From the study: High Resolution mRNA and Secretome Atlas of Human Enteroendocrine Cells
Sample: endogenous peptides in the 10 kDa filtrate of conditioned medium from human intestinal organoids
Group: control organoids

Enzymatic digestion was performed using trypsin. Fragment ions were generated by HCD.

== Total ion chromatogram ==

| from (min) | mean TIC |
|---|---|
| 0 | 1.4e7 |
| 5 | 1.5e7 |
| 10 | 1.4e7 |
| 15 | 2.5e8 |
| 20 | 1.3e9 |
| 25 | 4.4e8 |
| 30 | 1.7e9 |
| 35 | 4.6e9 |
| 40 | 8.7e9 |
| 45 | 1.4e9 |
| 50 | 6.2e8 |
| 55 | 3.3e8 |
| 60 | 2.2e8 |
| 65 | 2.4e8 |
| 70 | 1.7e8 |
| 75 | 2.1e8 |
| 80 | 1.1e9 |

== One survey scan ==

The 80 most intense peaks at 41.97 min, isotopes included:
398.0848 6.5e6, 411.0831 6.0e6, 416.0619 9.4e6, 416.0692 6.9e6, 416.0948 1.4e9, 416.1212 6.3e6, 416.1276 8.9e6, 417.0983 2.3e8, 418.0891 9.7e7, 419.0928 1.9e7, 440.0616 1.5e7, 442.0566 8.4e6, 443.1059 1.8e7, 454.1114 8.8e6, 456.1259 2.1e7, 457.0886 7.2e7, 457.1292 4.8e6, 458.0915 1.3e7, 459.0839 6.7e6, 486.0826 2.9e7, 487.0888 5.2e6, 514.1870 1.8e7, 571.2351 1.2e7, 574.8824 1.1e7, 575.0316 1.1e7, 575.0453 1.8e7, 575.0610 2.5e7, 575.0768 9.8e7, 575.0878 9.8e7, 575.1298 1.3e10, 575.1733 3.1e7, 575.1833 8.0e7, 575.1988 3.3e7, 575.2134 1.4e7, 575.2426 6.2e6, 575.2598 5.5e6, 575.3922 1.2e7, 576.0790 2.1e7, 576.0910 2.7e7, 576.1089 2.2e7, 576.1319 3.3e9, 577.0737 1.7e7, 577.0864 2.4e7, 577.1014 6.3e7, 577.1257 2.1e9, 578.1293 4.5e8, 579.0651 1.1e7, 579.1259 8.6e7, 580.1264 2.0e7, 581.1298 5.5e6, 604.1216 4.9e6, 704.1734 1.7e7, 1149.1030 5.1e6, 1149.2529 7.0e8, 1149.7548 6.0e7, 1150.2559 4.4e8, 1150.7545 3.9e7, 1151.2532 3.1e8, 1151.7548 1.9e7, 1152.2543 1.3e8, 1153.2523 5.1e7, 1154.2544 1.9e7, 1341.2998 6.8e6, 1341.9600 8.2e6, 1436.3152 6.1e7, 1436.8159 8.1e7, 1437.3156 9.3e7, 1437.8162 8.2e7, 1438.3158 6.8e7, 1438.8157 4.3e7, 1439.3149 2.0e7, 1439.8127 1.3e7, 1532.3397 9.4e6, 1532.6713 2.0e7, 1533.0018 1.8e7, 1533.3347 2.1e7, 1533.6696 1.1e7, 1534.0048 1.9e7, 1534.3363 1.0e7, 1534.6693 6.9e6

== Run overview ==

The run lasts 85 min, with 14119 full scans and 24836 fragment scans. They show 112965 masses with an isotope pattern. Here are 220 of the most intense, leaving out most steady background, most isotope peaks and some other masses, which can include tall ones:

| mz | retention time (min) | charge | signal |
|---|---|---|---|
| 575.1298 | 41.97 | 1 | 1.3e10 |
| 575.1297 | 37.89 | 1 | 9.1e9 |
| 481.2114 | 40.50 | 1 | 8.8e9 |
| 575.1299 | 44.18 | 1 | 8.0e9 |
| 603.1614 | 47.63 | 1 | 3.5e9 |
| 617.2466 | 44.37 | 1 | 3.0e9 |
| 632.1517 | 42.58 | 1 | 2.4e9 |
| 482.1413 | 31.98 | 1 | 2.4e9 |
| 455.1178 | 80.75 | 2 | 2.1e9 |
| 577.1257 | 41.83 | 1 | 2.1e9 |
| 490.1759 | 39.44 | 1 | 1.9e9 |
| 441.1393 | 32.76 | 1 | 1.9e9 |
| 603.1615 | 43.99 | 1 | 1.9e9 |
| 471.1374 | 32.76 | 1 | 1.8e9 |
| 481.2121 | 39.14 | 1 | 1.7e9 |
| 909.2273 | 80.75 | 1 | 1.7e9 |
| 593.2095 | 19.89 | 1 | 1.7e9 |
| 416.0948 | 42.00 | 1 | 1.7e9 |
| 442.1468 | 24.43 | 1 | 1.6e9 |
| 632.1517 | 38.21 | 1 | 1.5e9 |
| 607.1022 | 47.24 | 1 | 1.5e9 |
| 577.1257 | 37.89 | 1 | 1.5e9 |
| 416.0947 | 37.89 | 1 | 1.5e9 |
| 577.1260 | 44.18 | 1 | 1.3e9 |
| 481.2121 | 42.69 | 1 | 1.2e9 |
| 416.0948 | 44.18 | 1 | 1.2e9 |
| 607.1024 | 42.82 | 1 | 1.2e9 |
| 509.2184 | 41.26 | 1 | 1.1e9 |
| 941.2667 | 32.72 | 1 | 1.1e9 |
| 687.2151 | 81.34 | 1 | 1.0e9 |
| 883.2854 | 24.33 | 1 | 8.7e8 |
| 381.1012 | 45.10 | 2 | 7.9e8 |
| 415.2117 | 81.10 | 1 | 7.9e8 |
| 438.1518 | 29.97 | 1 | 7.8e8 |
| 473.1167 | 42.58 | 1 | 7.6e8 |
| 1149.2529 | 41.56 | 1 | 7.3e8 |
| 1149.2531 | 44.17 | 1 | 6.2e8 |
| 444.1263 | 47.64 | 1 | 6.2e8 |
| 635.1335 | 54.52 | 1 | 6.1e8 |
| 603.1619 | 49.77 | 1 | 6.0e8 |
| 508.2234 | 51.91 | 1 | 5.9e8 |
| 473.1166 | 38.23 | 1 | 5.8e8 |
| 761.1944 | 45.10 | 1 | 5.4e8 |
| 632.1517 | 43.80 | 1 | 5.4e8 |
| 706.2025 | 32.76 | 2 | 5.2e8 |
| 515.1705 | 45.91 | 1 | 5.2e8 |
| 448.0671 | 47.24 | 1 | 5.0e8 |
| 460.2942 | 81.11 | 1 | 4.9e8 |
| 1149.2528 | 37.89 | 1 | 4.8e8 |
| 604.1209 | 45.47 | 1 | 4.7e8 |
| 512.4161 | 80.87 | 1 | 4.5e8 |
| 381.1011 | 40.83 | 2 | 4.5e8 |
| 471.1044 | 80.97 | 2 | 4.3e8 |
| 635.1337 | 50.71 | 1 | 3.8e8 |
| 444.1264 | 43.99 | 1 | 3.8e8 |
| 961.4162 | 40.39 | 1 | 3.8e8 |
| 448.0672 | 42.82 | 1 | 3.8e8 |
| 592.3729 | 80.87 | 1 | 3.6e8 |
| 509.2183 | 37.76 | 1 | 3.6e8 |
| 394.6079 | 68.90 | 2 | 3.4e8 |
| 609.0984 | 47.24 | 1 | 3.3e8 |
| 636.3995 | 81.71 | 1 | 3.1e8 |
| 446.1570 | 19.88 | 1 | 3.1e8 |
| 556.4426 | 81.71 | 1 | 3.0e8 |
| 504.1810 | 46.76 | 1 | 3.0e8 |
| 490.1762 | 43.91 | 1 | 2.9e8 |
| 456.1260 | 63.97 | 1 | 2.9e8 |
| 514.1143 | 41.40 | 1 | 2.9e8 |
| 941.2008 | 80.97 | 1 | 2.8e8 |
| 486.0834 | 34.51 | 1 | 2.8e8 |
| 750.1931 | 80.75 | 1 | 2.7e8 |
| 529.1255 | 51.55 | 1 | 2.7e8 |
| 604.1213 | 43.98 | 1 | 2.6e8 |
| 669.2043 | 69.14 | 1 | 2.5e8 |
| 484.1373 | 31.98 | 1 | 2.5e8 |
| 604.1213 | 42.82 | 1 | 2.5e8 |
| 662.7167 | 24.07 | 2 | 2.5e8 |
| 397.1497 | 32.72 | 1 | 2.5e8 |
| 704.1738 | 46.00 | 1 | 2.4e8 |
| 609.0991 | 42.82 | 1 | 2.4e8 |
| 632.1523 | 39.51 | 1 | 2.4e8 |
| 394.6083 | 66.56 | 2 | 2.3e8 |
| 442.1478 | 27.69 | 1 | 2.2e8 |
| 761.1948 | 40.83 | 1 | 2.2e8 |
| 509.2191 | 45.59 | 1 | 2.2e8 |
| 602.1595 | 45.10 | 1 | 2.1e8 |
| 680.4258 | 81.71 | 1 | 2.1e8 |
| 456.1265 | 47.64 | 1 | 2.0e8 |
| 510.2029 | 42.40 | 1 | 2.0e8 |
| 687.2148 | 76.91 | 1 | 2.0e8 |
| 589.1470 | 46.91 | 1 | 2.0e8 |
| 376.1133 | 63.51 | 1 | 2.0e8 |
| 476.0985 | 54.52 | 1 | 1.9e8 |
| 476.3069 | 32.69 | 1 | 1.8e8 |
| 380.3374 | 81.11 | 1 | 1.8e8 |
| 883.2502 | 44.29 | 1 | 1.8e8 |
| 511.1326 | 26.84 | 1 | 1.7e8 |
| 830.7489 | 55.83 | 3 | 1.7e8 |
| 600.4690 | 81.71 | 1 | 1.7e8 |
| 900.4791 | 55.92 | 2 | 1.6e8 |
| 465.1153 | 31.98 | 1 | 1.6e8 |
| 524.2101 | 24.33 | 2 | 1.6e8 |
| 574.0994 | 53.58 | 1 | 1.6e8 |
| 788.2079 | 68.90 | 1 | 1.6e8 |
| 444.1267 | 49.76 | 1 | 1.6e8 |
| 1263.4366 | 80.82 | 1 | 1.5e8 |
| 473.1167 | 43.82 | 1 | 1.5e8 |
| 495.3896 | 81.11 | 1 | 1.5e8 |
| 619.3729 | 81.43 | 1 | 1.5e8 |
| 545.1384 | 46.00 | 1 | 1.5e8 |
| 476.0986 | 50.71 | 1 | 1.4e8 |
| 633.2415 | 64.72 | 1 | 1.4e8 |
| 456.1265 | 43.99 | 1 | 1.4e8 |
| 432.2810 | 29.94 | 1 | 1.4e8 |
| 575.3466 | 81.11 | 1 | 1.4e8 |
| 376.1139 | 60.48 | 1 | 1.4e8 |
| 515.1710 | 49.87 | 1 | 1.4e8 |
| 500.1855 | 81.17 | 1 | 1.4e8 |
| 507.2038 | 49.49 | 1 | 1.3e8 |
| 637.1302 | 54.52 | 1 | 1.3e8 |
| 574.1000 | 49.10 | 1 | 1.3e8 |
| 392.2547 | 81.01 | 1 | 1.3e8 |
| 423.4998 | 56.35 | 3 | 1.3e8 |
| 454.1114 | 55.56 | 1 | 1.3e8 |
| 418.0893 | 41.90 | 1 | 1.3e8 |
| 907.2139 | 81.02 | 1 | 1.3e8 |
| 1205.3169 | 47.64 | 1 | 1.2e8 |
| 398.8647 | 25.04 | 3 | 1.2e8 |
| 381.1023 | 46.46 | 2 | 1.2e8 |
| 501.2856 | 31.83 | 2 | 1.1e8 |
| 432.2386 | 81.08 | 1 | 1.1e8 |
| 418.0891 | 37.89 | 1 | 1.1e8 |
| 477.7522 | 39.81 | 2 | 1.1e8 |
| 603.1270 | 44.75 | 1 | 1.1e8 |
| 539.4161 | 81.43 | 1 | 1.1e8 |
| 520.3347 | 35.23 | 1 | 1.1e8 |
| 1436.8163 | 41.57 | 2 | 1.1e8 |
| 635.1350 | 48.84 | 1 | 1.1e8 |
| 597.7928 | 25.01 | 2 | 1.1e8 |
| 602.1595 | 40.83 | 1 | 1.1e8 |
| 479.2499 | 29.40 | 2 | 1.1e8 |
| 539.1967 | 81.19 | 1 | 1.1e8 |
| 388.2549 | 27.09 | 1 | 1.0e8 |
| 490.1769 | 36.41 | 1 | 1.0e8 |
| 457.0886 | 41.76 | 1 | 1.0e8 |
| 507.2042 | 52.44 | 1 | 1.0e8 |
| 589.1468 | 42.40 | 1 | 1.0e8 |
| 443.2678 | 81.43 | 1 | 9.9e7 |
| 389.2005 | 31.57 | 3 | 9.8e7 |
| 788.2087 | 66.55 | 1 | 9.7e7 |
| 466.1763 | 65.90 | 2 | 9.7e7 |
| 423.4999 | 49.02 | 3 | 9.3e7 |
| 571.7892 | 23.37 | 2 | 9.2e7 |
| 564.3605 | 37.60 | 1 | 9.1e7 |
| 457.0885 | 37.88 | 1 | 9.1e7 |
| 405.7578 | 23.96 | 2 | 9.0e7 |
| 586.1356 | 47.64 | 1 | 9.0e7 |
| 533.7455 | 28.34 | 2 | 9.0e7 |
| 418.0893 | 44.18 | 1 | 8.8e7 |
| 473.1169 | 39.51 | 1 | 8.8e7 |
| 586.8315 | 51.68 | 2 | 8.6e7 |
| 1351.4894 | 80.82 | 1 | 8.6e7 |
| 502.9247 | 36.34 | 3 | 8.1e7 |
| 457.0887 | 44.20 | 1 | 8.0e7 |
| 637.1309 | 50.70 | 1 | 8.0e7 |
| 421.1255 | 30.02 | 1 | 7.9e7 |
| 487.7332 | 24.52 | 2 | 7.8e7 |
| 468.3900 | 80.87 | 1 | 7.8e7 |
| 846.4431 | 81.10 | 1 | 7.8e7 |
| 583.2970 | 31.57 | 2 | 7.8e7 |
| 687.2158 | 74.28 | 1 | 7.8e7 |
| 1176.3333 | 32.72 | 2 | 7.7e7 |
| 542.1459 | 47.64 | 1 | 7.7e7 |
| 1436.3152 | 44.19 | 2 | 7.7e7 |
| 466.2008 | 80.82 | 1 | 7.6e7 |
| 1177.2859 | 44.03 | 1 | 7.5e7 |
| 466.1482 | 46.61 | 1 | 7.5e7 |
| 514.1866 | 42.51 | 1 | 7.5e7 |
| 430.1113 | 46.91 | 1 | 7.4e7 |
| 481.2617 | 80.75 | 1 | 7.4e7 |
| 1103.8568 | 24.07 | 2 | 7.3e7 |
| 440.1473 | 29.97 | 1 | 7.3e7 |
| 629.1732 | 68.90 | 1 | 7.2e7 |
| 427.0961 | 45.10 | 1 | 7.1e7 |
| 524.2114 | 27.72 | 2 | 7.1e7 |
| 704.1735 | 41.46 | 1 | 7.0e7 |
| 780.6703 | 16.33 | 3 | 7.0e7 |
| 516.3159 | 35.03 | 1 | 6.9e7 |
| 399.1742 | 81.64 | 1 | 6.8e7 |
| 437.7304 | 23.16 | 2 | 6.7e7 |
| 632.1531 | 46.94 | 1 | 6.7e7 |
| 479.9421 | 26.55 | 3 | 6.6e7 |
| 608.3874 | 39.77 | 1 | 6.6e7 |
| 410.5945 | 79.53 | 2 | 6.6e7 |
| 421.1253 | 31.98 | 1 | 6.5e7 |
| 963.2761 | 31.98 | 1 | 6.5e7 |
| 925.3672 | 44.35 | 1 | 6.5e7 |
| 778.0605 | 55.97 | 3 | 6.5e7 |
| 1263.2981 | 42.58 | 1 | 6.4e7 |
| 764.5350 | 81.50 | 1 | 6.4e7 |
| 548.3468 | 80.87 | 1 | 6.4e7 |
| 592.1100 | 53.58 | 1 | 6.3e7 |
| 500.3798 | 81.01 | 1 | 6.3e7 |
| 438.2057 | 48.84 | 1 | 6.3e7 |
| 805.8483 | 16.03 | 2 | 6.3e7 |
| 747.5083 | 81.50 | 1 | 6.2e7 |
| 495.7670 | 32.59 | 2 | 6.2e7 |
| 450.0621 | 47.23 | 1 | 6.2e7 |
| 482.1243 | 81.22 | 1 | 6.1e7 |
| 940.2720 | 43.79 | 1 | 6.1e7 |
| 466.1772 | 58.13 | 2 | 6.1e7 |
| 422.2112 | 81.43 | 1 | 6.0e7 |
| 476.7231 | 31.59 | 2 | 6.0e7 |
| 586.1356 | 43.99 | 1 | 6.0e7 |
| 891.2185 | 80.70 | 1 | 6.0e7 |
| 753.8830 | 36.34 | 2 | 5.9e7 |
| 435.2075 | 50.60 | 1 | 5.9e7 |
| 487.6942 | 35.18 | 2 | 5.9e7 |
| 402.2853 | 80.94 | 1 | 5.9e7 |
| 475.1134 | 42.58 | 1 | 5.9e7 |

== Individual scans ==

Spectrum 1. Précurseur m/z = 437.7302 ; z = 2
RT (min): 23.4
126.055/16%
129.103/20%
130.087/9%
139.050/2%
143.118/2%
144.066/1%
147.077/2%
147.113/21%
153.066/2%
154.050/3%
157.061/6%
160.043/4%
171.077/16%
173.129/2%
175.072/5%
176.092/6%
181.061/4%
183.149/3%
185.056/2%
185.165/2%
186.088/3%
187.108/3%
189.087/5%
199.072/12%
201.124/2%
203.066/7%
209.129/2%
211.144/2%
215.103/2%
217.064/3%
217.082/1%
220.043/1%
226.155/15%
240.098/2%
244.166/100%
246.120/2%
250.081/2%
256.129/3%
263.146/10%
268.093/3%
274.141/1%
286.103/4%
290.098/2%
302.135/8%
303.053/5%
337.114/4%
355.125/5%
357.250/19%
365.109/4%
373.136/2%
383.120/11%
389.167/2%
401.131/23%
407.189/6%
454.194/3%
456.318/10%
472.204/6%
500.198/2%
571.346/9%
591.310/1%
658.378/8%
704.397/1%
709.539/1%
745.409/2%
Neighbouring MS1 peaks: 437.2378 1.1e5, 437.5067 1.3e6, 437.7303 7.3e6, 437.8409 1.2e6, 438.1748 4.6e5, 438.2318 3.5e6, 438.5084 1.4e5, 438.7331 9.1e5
Possible peptides:
1) ESSDVLPK (confident)
Source protein: Keratin, type II cytoskeletal 8 (KRT8, P05787) (or a close relative)
Ions assigned: y1-H2O = 129.103; y1-NH3 = 130.087; internal SS-CO = 147.077; y1 = 147.113; internal SS-H2O = 157.061; internal SS = 175.072; internal LP-CO = 183.149; internal SD-H2O = 185.056; internal DV-CO = 187.108; a2 = 189.087; b2-H2O = 199.072; internal SD = 203.066; internal LP = 211.144; internal DV = 215.103; b2 = 217.082; y2-H2O = 226.155; y2 = 244.166; b3-H2O = 286.103; internal SSD = 290.098; internal SDV = 302.135; y3 = 357.250; internal SSDV = 389.167; b4-H2O = 401.131; y4 = 456.318; b5-H2O = 500.198; y5 = 571.346; y6 = 658.378; y7 = 745.409

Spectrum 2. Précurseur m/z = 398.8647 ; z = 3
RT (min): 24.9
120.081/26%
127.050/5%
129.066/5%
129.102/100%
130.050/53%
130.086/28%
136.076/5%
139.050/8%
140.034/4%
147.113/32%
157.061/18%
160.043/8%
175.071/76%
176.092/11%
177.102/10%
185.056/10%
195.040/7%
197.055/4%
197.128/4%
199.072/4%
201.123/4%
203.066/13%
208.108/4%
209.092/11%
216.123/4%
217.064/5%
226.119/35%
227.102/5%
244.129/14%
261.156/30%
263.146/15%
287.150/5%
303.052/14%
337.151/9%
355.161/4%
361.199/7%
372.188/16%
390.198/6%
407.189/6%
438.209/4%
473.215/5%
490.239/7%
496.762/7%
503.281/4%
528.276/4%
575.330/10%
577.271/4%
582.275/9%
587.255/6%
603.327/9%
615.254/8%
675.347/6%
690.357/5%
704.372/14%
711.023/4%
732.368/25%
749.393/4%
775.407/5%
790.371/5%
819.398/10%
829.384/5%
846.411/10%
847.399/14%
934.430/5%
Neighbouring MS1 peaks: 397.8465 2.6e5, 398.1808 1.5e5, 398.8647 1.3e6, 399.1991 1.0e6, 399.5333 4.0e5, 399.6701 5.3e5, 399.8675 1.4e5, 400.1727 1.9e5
Possible peptides:
1) DSGFREIENK (confident)
Source protein: Polymeric immunoglobulin receptor (PIGR, P01833)
Ions assigned: imm. F = 120.081; y1-H2O = 129.102; y1-NH3 = 130.086; y1 = 147.113; a2 = 175.071; b2-H2O = 185.056; b2 = 203.066; y2-NH3 = 244.129; y2 = 261.156; internal GFR = 361.199; y3-H2O = 372.188; y3 = 390.198; internal GFRE = 490.239; y8(2+) = 496.762; y4 = 503.281; internal REIE = 528.276; b8 = 934.430

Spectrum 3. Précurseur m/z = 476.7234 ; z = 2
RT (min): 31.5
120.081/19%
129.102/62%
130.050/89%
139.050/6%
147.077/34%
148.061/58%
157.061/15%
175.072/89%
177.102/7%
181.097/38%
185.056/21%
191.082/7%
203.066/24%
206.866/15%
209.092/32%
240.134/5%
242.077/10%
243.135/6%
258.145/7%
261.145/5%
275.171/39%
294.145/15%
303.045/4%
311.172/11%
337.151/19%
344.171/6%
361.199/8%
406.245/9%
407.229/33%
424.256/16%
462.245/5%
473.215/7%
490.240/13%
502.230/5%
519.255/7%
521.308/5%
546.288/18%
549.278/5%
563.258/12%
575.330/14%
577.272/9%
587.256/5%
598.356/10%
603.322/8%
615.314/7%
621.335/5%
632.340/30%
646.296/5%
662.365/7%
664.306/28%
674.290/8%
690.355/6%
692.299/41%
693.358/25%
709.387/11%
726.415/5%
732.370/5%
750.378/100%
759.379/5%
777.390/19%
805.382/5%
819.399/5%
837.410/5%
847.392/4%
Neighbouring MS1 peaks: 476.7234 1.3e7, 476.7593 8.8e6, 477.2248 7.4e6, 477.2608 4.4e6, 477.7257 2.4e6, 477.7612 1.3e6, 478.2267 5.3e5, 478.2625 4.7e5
Possible peptides:
1) DYQRELE (confident)
Source protein: Myosin-10 (MYH10, P35580)
Ions assigned: y1-H2O = 130.050; y1 = 148.061; y2-H2O = 243.135; y2 = 261.145; y4 = 546.288; b4 = 563.258; internal YQRE = 577.272; a5 = 664.306; b5-H2O = 674.290; b5 = 692.299; a6 = 777.390; b6 = 805.382; y6-H2O = 819.399; y6 = 837.410

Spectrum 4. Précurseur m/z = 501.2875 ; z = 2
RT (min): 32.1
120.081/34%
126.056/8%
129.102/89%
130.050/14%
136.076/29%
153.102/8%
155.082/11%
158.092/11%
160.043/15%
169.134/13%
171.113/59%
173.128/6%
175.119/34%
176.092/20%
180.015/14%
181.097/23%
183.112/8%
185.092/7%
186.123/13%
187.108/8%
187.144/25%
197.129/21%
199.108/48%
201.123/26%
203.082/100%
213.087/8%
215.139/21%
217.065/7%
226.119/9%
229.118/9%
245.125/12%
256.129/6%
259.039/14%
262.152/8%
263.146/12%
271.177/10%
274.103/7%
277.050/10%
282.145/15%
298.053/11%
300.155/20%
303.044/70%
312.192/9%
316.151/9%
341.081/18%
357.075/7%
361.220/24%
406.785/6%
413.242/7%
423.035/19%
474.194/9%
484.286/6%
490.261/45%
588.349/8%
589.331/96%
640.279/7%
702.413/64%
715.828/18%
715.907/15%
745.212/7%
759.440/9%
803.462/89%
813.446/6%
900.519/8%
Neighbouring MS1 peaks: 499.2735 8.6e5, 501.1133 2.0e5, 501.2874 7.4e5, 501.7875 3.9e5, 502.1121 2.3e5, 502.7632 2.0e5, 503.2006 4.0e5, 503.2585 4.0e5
Possible peptides:
1) TPTLVEVSR (confident)
Source protein: Albumin (ALB, P02769, Bos taurus), a common contaminant
Ions assigned: y1-NH3 = 158.092; a2 = 171.113; y1 = 175.119; b2-H2O = 181.097; internal VS = 187.108; internal TL-CO = 187.144; internal TL-H2O = 197.129; b2 = 199.108; internal VE-CO = 201.123; internal TL = 215.139; internal VE = 229.118; y2-NH3 = 245.125; y2 = 262.152; b3-H2O = 282.145; b3 = 300.155; internal PTL = 312.192; internal EVS = 316.151; y3 = 361.220; b4 = 413.242; y4 = 490.261; y5 = 589.331; y6 = 702.413; y7 = 803.462; y8 = 900.519

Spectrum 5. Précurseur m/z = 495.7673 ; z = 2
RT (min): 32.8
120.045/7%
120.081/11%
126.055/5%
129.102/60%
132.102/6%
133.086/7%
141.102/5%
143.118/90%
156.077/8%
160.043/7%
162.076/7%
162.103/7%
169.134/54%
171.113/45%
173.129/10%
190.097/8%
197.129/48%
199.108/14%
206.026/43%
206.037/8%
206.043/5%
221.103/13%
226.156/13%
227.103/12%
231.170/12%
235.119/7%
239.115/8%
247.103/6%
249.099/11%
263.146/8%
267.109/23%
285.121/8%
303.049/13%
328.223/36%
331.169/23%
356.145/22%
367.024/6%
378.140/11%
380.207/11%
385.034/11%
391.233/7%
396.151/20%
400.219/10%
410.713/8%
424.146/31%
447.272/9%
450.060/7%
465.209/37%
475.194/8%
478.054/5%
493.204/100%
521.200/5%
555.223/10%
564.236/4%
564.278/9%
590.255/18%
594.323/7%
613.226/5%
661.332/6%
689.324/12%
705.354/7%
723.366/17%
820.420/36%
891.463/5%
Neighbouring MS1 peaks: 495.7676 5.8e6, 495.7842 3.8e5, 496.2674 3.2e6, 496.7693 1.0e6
Possible peptides:
1) VAPEEHPVL (confident)
Source protein: Actin, cytoplasmic 2 (ACTG1, P63261) (or a close relative)
Ions assigned: y1 = 132.102; a2 = 143.118; b2 = 171.113; y2 = 231.170; y3 = 328.223; internal PEE = 356.145; internal EEH-H2O = 378.140; internal EEH = 396.151; y7(2+) = 410.713; y4-H2O = 447.272; internal PEEH = 493.204; internal PEEHP = 590.255; y5 = 594.323; internal PEEHPV = 689.324; y6-H2O = 705.354; y6 = 723.366; y7 = 820.420; y8 = 891.463

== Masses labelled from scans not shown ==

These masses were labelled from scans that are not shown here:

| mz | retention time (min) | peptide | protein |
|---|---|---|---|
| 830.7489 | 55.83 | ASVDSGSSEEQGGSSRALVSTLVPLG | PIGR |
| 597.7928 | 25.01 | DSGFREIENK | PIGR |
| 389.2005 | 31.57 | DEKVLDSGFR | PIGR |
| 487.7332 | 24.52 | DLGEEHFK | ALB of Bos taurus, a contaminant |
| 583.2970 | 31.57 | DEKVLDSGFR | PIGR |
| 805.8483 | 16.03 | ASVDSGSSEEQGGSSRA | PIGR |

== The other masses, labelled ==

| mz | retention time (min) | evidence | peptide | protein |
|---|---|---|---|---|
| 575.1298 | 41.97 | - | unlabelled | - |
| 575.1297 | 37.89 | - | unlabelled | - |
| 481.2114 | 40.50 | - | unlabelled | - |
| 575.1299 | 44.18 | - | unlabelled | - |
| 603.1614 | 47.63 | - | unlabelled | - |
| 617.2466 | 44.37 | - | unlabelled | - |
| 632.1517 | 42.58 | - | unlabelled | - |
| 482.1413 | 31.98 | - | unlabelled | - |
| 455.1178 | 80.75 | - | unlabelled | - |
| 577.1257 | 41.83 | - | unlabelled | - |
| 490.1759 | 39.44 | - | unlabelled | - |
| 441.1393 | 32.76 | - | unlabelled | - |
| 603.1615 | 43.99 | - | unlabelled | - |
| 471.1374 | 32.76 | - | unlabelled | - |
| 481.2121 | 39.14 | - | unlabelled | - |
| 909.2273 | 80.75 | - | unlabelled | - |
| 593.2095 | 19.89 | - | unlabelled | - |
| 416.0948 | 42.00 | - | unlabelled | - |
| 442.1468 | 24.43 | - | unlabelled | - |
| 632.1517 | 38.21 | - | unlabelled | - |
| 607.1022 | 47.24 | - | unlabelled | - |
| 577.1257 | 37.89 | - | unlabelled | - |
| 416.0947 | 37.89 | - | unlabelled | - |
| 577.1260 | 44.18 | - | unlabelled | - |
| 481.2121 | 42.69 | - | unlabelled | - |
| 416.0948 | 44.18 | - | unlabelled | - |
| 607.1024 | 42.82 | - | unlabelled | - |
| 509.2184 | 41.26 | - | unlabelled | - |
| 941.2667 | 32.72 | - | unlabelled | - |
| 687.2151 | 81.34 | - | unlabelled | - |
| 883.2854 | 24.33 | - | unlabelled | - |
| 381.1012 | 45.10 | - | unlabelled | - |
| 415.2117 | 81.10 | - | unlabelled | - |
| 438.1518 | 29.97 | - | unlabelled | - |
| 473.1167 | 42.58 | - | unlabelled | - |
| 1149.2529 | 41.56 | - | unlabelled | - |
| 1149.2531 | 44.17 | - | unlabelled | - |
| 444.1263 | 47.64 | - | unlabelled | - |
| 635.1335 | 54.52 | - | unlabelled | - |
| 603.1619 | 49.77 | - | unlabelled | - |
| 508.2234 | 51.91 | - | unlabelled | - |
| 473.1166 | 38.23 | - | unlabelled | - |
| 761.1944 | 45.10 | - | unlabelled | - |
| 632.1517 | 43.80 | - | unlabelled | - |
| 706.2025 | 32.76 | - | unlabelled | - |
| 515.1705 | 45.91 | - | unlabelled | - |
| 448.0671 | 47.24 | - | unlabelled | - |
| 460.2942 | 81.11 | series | likely a PEG-type polymer or detergent, in a series 44.026 Da apart in neutral mass | - |
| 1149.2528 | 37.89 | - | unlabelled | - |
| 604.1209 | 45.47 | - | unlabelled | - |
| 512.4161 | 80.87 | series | likely a PEG-type polymer or detergent, in a series 44.026 Da apart in neutral mass | - |
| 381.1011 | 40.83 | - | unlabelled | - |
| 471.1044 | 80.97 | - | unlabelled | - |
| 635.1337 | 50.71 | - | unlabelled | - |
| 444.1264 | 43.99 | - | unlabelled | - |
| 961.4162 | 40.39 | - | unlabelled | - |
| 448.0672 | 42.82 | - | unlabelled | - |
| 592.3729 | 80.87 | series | likely a PEG-type polymer or detergent, in a series 44.026 Da apart in neutral mass | - |
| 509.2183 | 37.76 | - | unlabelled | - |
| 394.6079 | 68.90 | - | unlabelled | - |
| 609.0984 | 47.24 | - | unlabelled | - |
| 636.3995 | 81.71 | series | likely a PEG-type polymer or detergent, in a series 44.026 Da apart in neutral mass | - |
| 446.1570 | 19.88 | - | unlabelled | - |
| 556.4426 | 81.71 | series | likely a PEG-type polymer or detergent, in a series 44.026 Da apart in neutral mass | - |
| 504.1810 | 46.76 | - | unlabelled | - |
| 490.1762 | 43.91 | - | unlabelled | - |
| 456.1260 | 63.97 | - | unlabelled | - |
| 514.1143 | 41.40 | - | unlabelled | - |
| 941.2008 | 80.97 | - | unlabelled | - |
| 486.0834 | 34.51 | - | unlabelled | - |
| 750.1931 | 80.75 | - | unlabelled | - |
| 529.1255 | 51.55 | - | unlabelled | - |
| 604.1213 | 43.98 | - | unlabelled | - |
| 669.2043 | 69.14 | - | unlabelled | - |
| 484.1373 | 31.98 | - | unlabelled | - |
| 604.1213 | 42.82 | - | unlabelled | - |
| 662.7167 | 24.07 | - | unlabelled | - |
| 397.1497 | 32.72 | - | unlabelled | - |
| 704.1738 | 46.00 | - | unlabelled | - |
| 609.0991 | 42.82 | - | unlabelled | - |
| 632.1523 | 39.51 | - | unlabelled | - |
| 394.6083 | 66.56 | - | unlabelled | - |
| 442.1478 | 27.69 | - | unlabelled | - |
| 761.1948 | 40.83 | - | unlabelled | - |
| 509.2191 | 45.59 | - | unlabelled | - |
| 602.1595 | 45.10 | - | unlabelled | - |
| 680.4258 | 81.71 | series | likely a PEG-type polymer or detergent, in a series 44.026 Da apart in neutral mass | - |
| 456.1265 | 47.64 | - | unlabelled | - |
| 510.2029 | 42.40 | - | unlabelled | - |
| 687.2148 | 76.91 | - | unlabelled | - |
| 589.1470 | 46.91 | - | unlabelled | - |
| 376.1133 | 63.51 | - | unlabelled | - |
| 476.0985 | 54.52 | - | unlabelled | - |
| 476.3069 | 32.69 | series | likely a PEG-type polymer or detergent, in a series 44.026 Da apart in neutral mass | - |
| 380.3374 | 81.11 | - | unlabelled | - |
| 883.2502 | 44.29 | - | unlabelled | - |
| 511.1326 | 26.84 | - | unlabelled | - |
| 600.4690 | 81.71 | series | likely a PEG-type polymer or detergent, in a series 44.026 Da apart in neutral mass | - |
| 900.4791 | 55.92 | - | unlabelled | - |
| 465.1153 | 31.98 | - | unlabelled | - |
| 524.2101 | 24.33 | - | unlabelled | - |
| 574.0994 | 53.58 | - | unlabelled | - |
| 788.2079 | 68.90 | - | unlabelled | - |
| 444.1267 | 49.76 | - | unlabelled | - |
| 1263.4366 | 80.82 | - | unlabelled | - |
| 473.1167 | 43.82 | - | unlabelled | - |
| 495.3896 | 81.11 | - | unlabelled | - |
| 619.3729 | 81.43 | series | likely a PEG-type polymer or detergent, in a series 44.026 Da apart in neutral mass | - |
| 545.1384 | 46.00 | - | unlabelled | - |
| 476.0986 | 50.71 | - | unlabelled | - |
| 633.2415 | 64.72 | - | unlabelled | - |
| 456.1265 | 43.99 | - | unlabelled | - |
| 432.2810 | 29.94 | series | likely a PEG-type polymer or detergent, in a series 44.026 Da apart in neutral mass | - |
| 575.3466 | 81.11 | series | likely a PEG-type polymer or detergent, in a series 44.026 Da apart in neutral mass | - |
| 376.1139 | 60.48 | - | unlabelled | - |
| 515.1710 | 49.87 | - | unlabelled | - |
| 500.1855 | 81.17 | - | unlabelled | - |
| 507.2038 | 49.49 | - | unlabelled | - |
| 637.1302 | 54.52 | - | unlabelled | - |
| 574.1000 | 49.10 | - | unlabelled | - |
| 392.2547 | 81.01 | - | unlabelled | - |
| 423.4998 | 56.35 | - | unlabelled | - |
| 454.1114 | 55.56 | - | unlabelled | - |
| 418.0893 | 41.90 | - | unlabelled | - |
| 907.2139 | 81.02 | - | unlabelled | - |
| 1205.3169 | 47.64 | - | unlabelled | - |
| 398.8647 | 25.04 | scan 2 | DSGFREIENK | PIGR |
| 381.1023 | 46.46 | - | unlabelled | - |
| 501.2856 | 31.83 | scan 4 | TPTLVEVSR | ALB of Bos taurus, a contaminant |
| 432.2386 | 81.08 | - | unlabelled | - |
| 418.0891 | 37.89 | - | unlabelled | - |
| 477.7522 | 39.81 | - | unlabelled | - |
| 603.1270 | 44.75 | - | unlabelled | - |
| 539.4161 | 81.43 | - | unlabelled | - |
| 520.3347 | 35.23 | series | likely a PEG-type polymer or detergent, in a series 44.026 Da apart in neutral mass | - |
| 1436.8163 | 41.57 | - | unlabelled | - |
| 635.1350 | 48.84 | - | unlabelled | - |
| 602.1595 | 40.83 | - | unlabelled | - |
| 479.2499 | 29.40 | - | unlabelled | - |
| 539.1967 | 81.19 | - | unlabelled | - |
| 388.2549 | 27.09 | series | likely a PEG-type polymer or detergent, in a series 44.026 Da apart in neutral mass | - |
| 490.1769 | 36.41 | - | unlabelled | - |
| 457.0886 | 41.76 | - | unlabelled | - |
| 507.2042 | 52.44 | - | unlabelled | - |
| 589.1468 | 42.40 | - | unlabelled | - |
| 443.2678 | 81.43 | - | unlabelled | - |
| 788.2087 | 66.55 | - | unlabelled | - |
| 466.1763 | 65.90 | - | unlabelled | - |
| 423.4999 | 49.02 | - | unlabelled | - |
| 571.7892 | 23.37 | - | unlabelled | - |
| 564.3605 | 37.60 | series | likely a PEG-type polymer or detergent, in a series 44.026 Da apart in neutral mass | - |
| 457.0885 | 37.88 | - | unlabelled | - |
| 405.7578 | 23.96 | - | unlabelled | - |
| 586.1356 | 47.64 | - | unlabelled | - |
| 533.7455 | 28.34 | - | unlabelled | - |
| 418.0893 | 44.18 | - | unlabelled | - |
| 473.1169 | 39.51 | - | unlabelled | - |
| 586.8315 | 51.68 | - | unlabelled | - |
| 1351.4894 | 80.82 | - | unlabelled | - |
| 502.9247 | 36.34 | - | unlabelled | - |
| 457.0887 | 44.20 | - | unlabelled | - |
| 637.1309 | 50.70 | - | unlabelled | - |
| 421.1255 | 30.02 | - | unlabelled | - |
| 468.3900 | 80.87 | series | likely a PEG-type polymer or detergent, in a series 44.026 Da apart in neutral mass | - |
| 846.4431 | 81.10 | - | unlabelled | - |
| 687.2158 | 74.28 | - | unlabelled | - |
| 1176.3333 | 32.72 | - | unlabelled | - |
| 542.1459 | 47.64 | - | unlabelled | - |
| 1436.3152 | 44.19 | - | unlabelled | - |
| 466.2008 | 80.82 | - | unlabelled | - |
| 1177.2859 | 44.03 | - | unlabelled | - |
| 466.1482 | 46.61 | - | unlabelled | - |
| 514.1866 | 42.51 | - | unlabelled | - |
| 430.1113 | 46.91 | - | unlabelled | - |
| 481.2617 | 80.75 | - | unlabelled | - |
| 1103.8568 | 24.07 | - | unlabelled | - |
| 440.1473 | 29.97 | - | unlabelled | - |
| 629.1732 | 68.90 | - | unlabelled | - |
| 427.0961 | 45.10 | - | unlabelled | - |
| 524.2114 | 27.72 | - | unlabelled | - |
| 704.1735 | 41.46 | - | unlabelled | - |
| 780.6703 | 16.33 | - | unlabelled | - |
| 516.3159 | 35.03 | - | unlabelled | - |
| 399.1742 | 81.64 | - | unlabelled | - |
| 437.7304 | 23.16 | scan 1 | ESSDVLPK | KRT8 (or a close relative) |
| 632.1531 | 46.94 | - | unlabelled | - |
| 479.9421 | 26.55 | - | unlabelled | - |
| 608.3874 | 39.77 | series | likely a PEG-type polymer or detergent, in a series 44.026 Da apart in neutral mass | - |
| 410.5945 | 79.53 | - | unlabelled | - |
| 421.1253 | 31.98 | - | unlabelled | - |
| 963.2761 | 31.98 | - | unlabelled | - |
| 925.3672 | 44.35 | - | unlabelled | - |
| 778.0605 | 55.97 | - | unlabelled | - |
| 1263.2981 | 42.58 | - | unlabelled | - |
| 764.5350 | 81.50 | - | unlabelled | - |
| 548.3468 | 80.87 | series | likely a PEG-type polymer or detergent, in a series 44.026 Da apart in neutral mass | - |
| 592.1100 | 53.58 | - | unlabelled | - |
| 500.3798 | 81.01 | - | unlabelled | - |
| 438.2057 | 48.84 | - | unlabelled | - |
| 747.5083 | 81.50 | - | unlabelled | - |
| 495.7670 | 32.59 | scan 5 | VAPEEHPVL | ACTG1 (or a close relative) |
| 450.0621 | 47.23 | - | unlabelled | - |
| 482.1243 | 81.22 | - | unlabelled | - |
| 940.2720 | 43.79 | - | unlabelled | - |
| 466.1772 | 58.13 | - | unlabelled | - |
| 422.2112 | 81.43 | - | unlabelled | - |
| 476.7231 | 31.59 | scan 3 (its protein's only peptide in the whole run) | DYQRELE | MYH10 (rests on one peptide) |
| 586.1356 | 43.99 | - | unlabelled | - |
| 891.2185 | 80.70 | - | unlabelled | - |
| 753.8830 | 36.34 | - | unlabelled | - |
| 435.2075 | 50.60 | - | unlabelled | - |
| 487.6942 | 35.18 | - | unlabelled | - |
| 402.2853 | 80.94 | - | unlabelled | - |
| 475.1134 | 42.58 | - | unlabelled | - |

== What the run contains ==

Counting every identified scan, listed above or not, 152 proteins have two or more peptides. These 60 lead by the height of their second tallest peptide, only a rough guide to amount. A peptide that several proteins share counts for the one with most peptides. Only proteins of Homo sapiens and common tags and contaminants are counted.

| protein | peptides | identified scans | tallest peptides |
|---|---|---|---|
| Polymeric immunoglobulin receptor (PIGR, P01833) | 55 | 102 | 1.7e8 1.2e8 9.8e7 |
| Albumin (ALB, P02769, Bos taurus), a common contaminant | 66 | 108 | 1.1e8 7.8e7 5.1e7 |
| Actin, cytoplasmic 2 (ACTG1, P63261) (or a close relative) | 79 | 151 | 8.8e7 6.2e7 4.4e7 |
| Keratin, type II cytoskeletal 8 (KRT8, P05787) | 51 | 78 | 6.7e7 5.1e7 4.2e7 |
| Keratin, type I cytoskeletal 18 (KRT18, P05783) | 38 | 54 | 1.6e7 1.5e7 1.2e7 |
| Keratin, type I cytoskeletal 19 (KRT19, P08727) | 29 | 36 | 1.3e7 1.3e7 1.0e7 |
| Peptidyl-prolyl cis-trans isomerase A (PPIA, P62937) | 9 | 14 | 1.4e7 8.3e6 3.4e6 |
| Catalase (CAT, P00432, Bos taurus), a common contaminant | 35 | 59 | 8.6e6 7.7e6 5.9e6 |
| Glyceraldehyde-3-phosphate dehydrogenase (GAPDH, P04406) | 24 | 41 | 9.1e6 7.6e6 7.3e6 |
| Syndecan-4 (SDC4, P31431) | 10 | 12 | 1.2e7 7.0e6 4.4e6 |
| Noggin (NOG, Q13253) | 11 | 22 | 8.1e6 6.4e6 6.2e6 |
| Apolipoprotein A-I (APOA1, P15497, Bos taurus), a common contaminant | 23 | 27 | 7.8e6 6.3e6 4.0e6 |
| Transforming growth factor-beta-induced protein ig-h3 (TGFBI, Q15582) | 4 | 7 | 1.4e7 6.0e6 5.0e6 |
| Phosphoglycerate kinase 1 (PGK1, P00558) | 12 | 15 | 1.0e7 5.8e6 4.7e6 |
| L-lactate dehydrogenase A chain (LDHA, P00338) | 20 | 26 | 6.5e6 5.7e6 5.2e6 |
| L-lactate dehydrogenase B chain (LDHB, P07195) | 7 | 11 | 8.0e6 4.6e6 2.3e6 |
| Elongation factor 1-alpha 1 (EEF1A1, P68104) (or a close relative) | 13 | 17 | 1.4e7 4.5e6 4.3e6 |
| Keratin, type I cytoskeletal 20 (KRT20, P35900) | 10 | 13 | 6.7e6 4.4e6 2.9e6 |
| Pyruvate kinase PKM (PKM, P14618) | 33 | 40 | 3.9e6 3.9e6 3.7e6 |
| Tubulin alpha-1A chain (TUBA1A, Q71U36) (or a close relative) | 20 | 23 | 5.0e6 3.8e6 3.4e6 |
| Tissue factor pathway inhibitor (TFPI, P10646) | 3 | 4 | 4.6e6 3.6e6 0 |
| Tubulin beta-4B chain (TUBB4B, P68371) (or a close relative) | 13 | 15 | 4.8e6 3.5e6 2.1e6 |
| Adenosylhomocysteinase (AHCY, P23526) | 8 | 11 | 3.8e6 3.4e6 2.0e6 |
| Lipolysis-stimulated lipoprotein receptor (LSR, Q86X29) | 5 | 5 | 3.7e6 3.3e6 1.3e6 |
| Alpha-enolase (ENO1, P06733) | 21 | 23 | 9.6e6 3.0e6 2.1e6 |
| Cadherin-1 (CDH1, P12830) | 7 | 11 | 3.8e6 2.9e6 2.8e6 |
| Cell migration-inducing and hyaluronan-binding protein (CEMIP, Q8WUJ3) | 12 | 19 | 3.3e6 2.6e6 1.5e6 |
| Heat shock 70 kDa protein 1A (HSPA1A, P0DMV8) | 11 | 11 | 2.8e6 2.6e6 2.2e6 |
| Peroxiredoxin-1 (PRDX1, Q06830) | 5 | 5 | 3.1e6 2.6e6 1.8e6 |
| Growth/differentiation factor 15 (GDF15, Q99988) | 14 | 20 | 3.3e6 2.5e6 2.3e6 |
| Heat shock protein HSP 90-beta (HSP90AB1, P08238) | 18 | 19 | 2.6e6 2.5e6 1.7e6 |
| Annexin A1 (ANXA1, P04083) | 6 | 8 | 7.7e6 2.5e6 2.2e6 |
| Titin (TTN, Q8WZ42) | 4 | 4 | 2.2e7 2.3e6 1.2e6 |
| Neuroendocrine protein 7B2 (SCG5, P05408) | 2 | 3 | 2.7e6 2.2e6 |
| Histone H3.3 (H3-3A, P84243) (or a close relative) | 3 | 3 | 2.1e6 2.1e6 4.9e5 |
| Heat shock cognate 71 kDa protein (HSPA8, P11142) | 14 | 16 | 3.3e6 1.7e6 1.3e6 |
| Actin, alpha skeletal muscle (ACTA1, P68133) | 9 | 13 | 3.3e6 1.7e6 1.6e6 |
| Pro-glucagon (GCG, P01275) | 4 | 6 | 2.7e6 1.7e6 5.5e5 |
| Tissue factor (F3, P13726) | 3 | 3 | 5.9e6 1.7e6 6.2e5 |
| HLA class I histocompatibility antigen, A alpha chain (HLA-A, P04439) | 6 | 8 | 2.0e6 1.6e6 1.4e6 |
| Small ribosomal subunit protein eS19 (RPS19, P39019) | 7 | 8 | 1.5e6 1.5e6 8.2e5 |
| Elongation factor 2 (EEF2, P13639) | 7 | 7 | 3.7e6 1.5e6 1.4e6 |
| Chloride intracellular channel protein 1 (CLIC1, O00299) | 5 | 5 | 3.1e6 1.5e6 5.4e5 |
| Vesicular integral-membrane protein VIP36 (LMAN2, Q12907) | 4 | 6 | 2.9e6 1.4e6 9.9e5 |
| Argininosuccinate lyase (ASL, P04424) | 4 | 4 | 2.4e6 1.4e6 1.4e6 |
| Small ribosomal subunit protein eS6 (RPS6, P62753) | 4 | 4 | 1.5e6 1.4e6 1.1e6 |
| Ezrin (EZR, P15311) | 6 | 8 | 2.5e6 1.3e6 5.3e5 |
| Aldehyde dehydrogenase, mitochondrial (ALDH2, P05091) | 7 | 7 | 1.8e6 1.3e6 1.0e6 |
| Neutral alpha-glucosidase AB (GANAB, Q14697) | 6 | 7 | 1.3e6 1.3e6 8.8e5 |
| Apolipoprotein C-III (APOC3, P02656) | 3 | 4 | 1.3e6 1.2e6 2.9e5 |
| Endoplasmic reticulum chaperone BiP (HSPA5, P11021) | 3 | 3 | 3.1e6 1.2e6 5.8e5 |
| Fibroblast growth factor-binding protein 1 (FGFBP1, Q14512) | 2 | 3 | 3.3e6 1.2e6 |
| Cathepsin D (CTSD, P07339) | 2 | 2 | 2.4e6 1.2e6 |
| Myosin-9 (MYH9, P35579) | 13 | 14 | 2.0e6 1.1e6 1.1e6 |
| Insulin-like growth factor-binding protein 3 (IGFBP3, P17936) | 9 | 11 | 1.4e6 1.1e6 1.1e6 |
| 60 kDa heat shock protein, mitochondrial (HSPD1, P10809) | 9 | 9 | 1.2e6 1.1e6 1.1e6 |
| Heat shock protein HSP 90-alpha (HSP90AA1, P07900) | 4 | 5 | 1.7e6 1.1e6 8.1e5 |
| Annexin A2 (ANXA2, P07355) (or a close relative) | 3 | 5 | 2.1e6 1.1e6 9.3e5 |
| Small ribosomal subunit protein eS21 (RPS21, P63220) | 2 | 2 | 4.9e6 1.1e6 |
| Adenylyl cyclase-associated protein 1 (CAP1, Q01518) | 2 | 3 | 8.2e6 1.0e6 |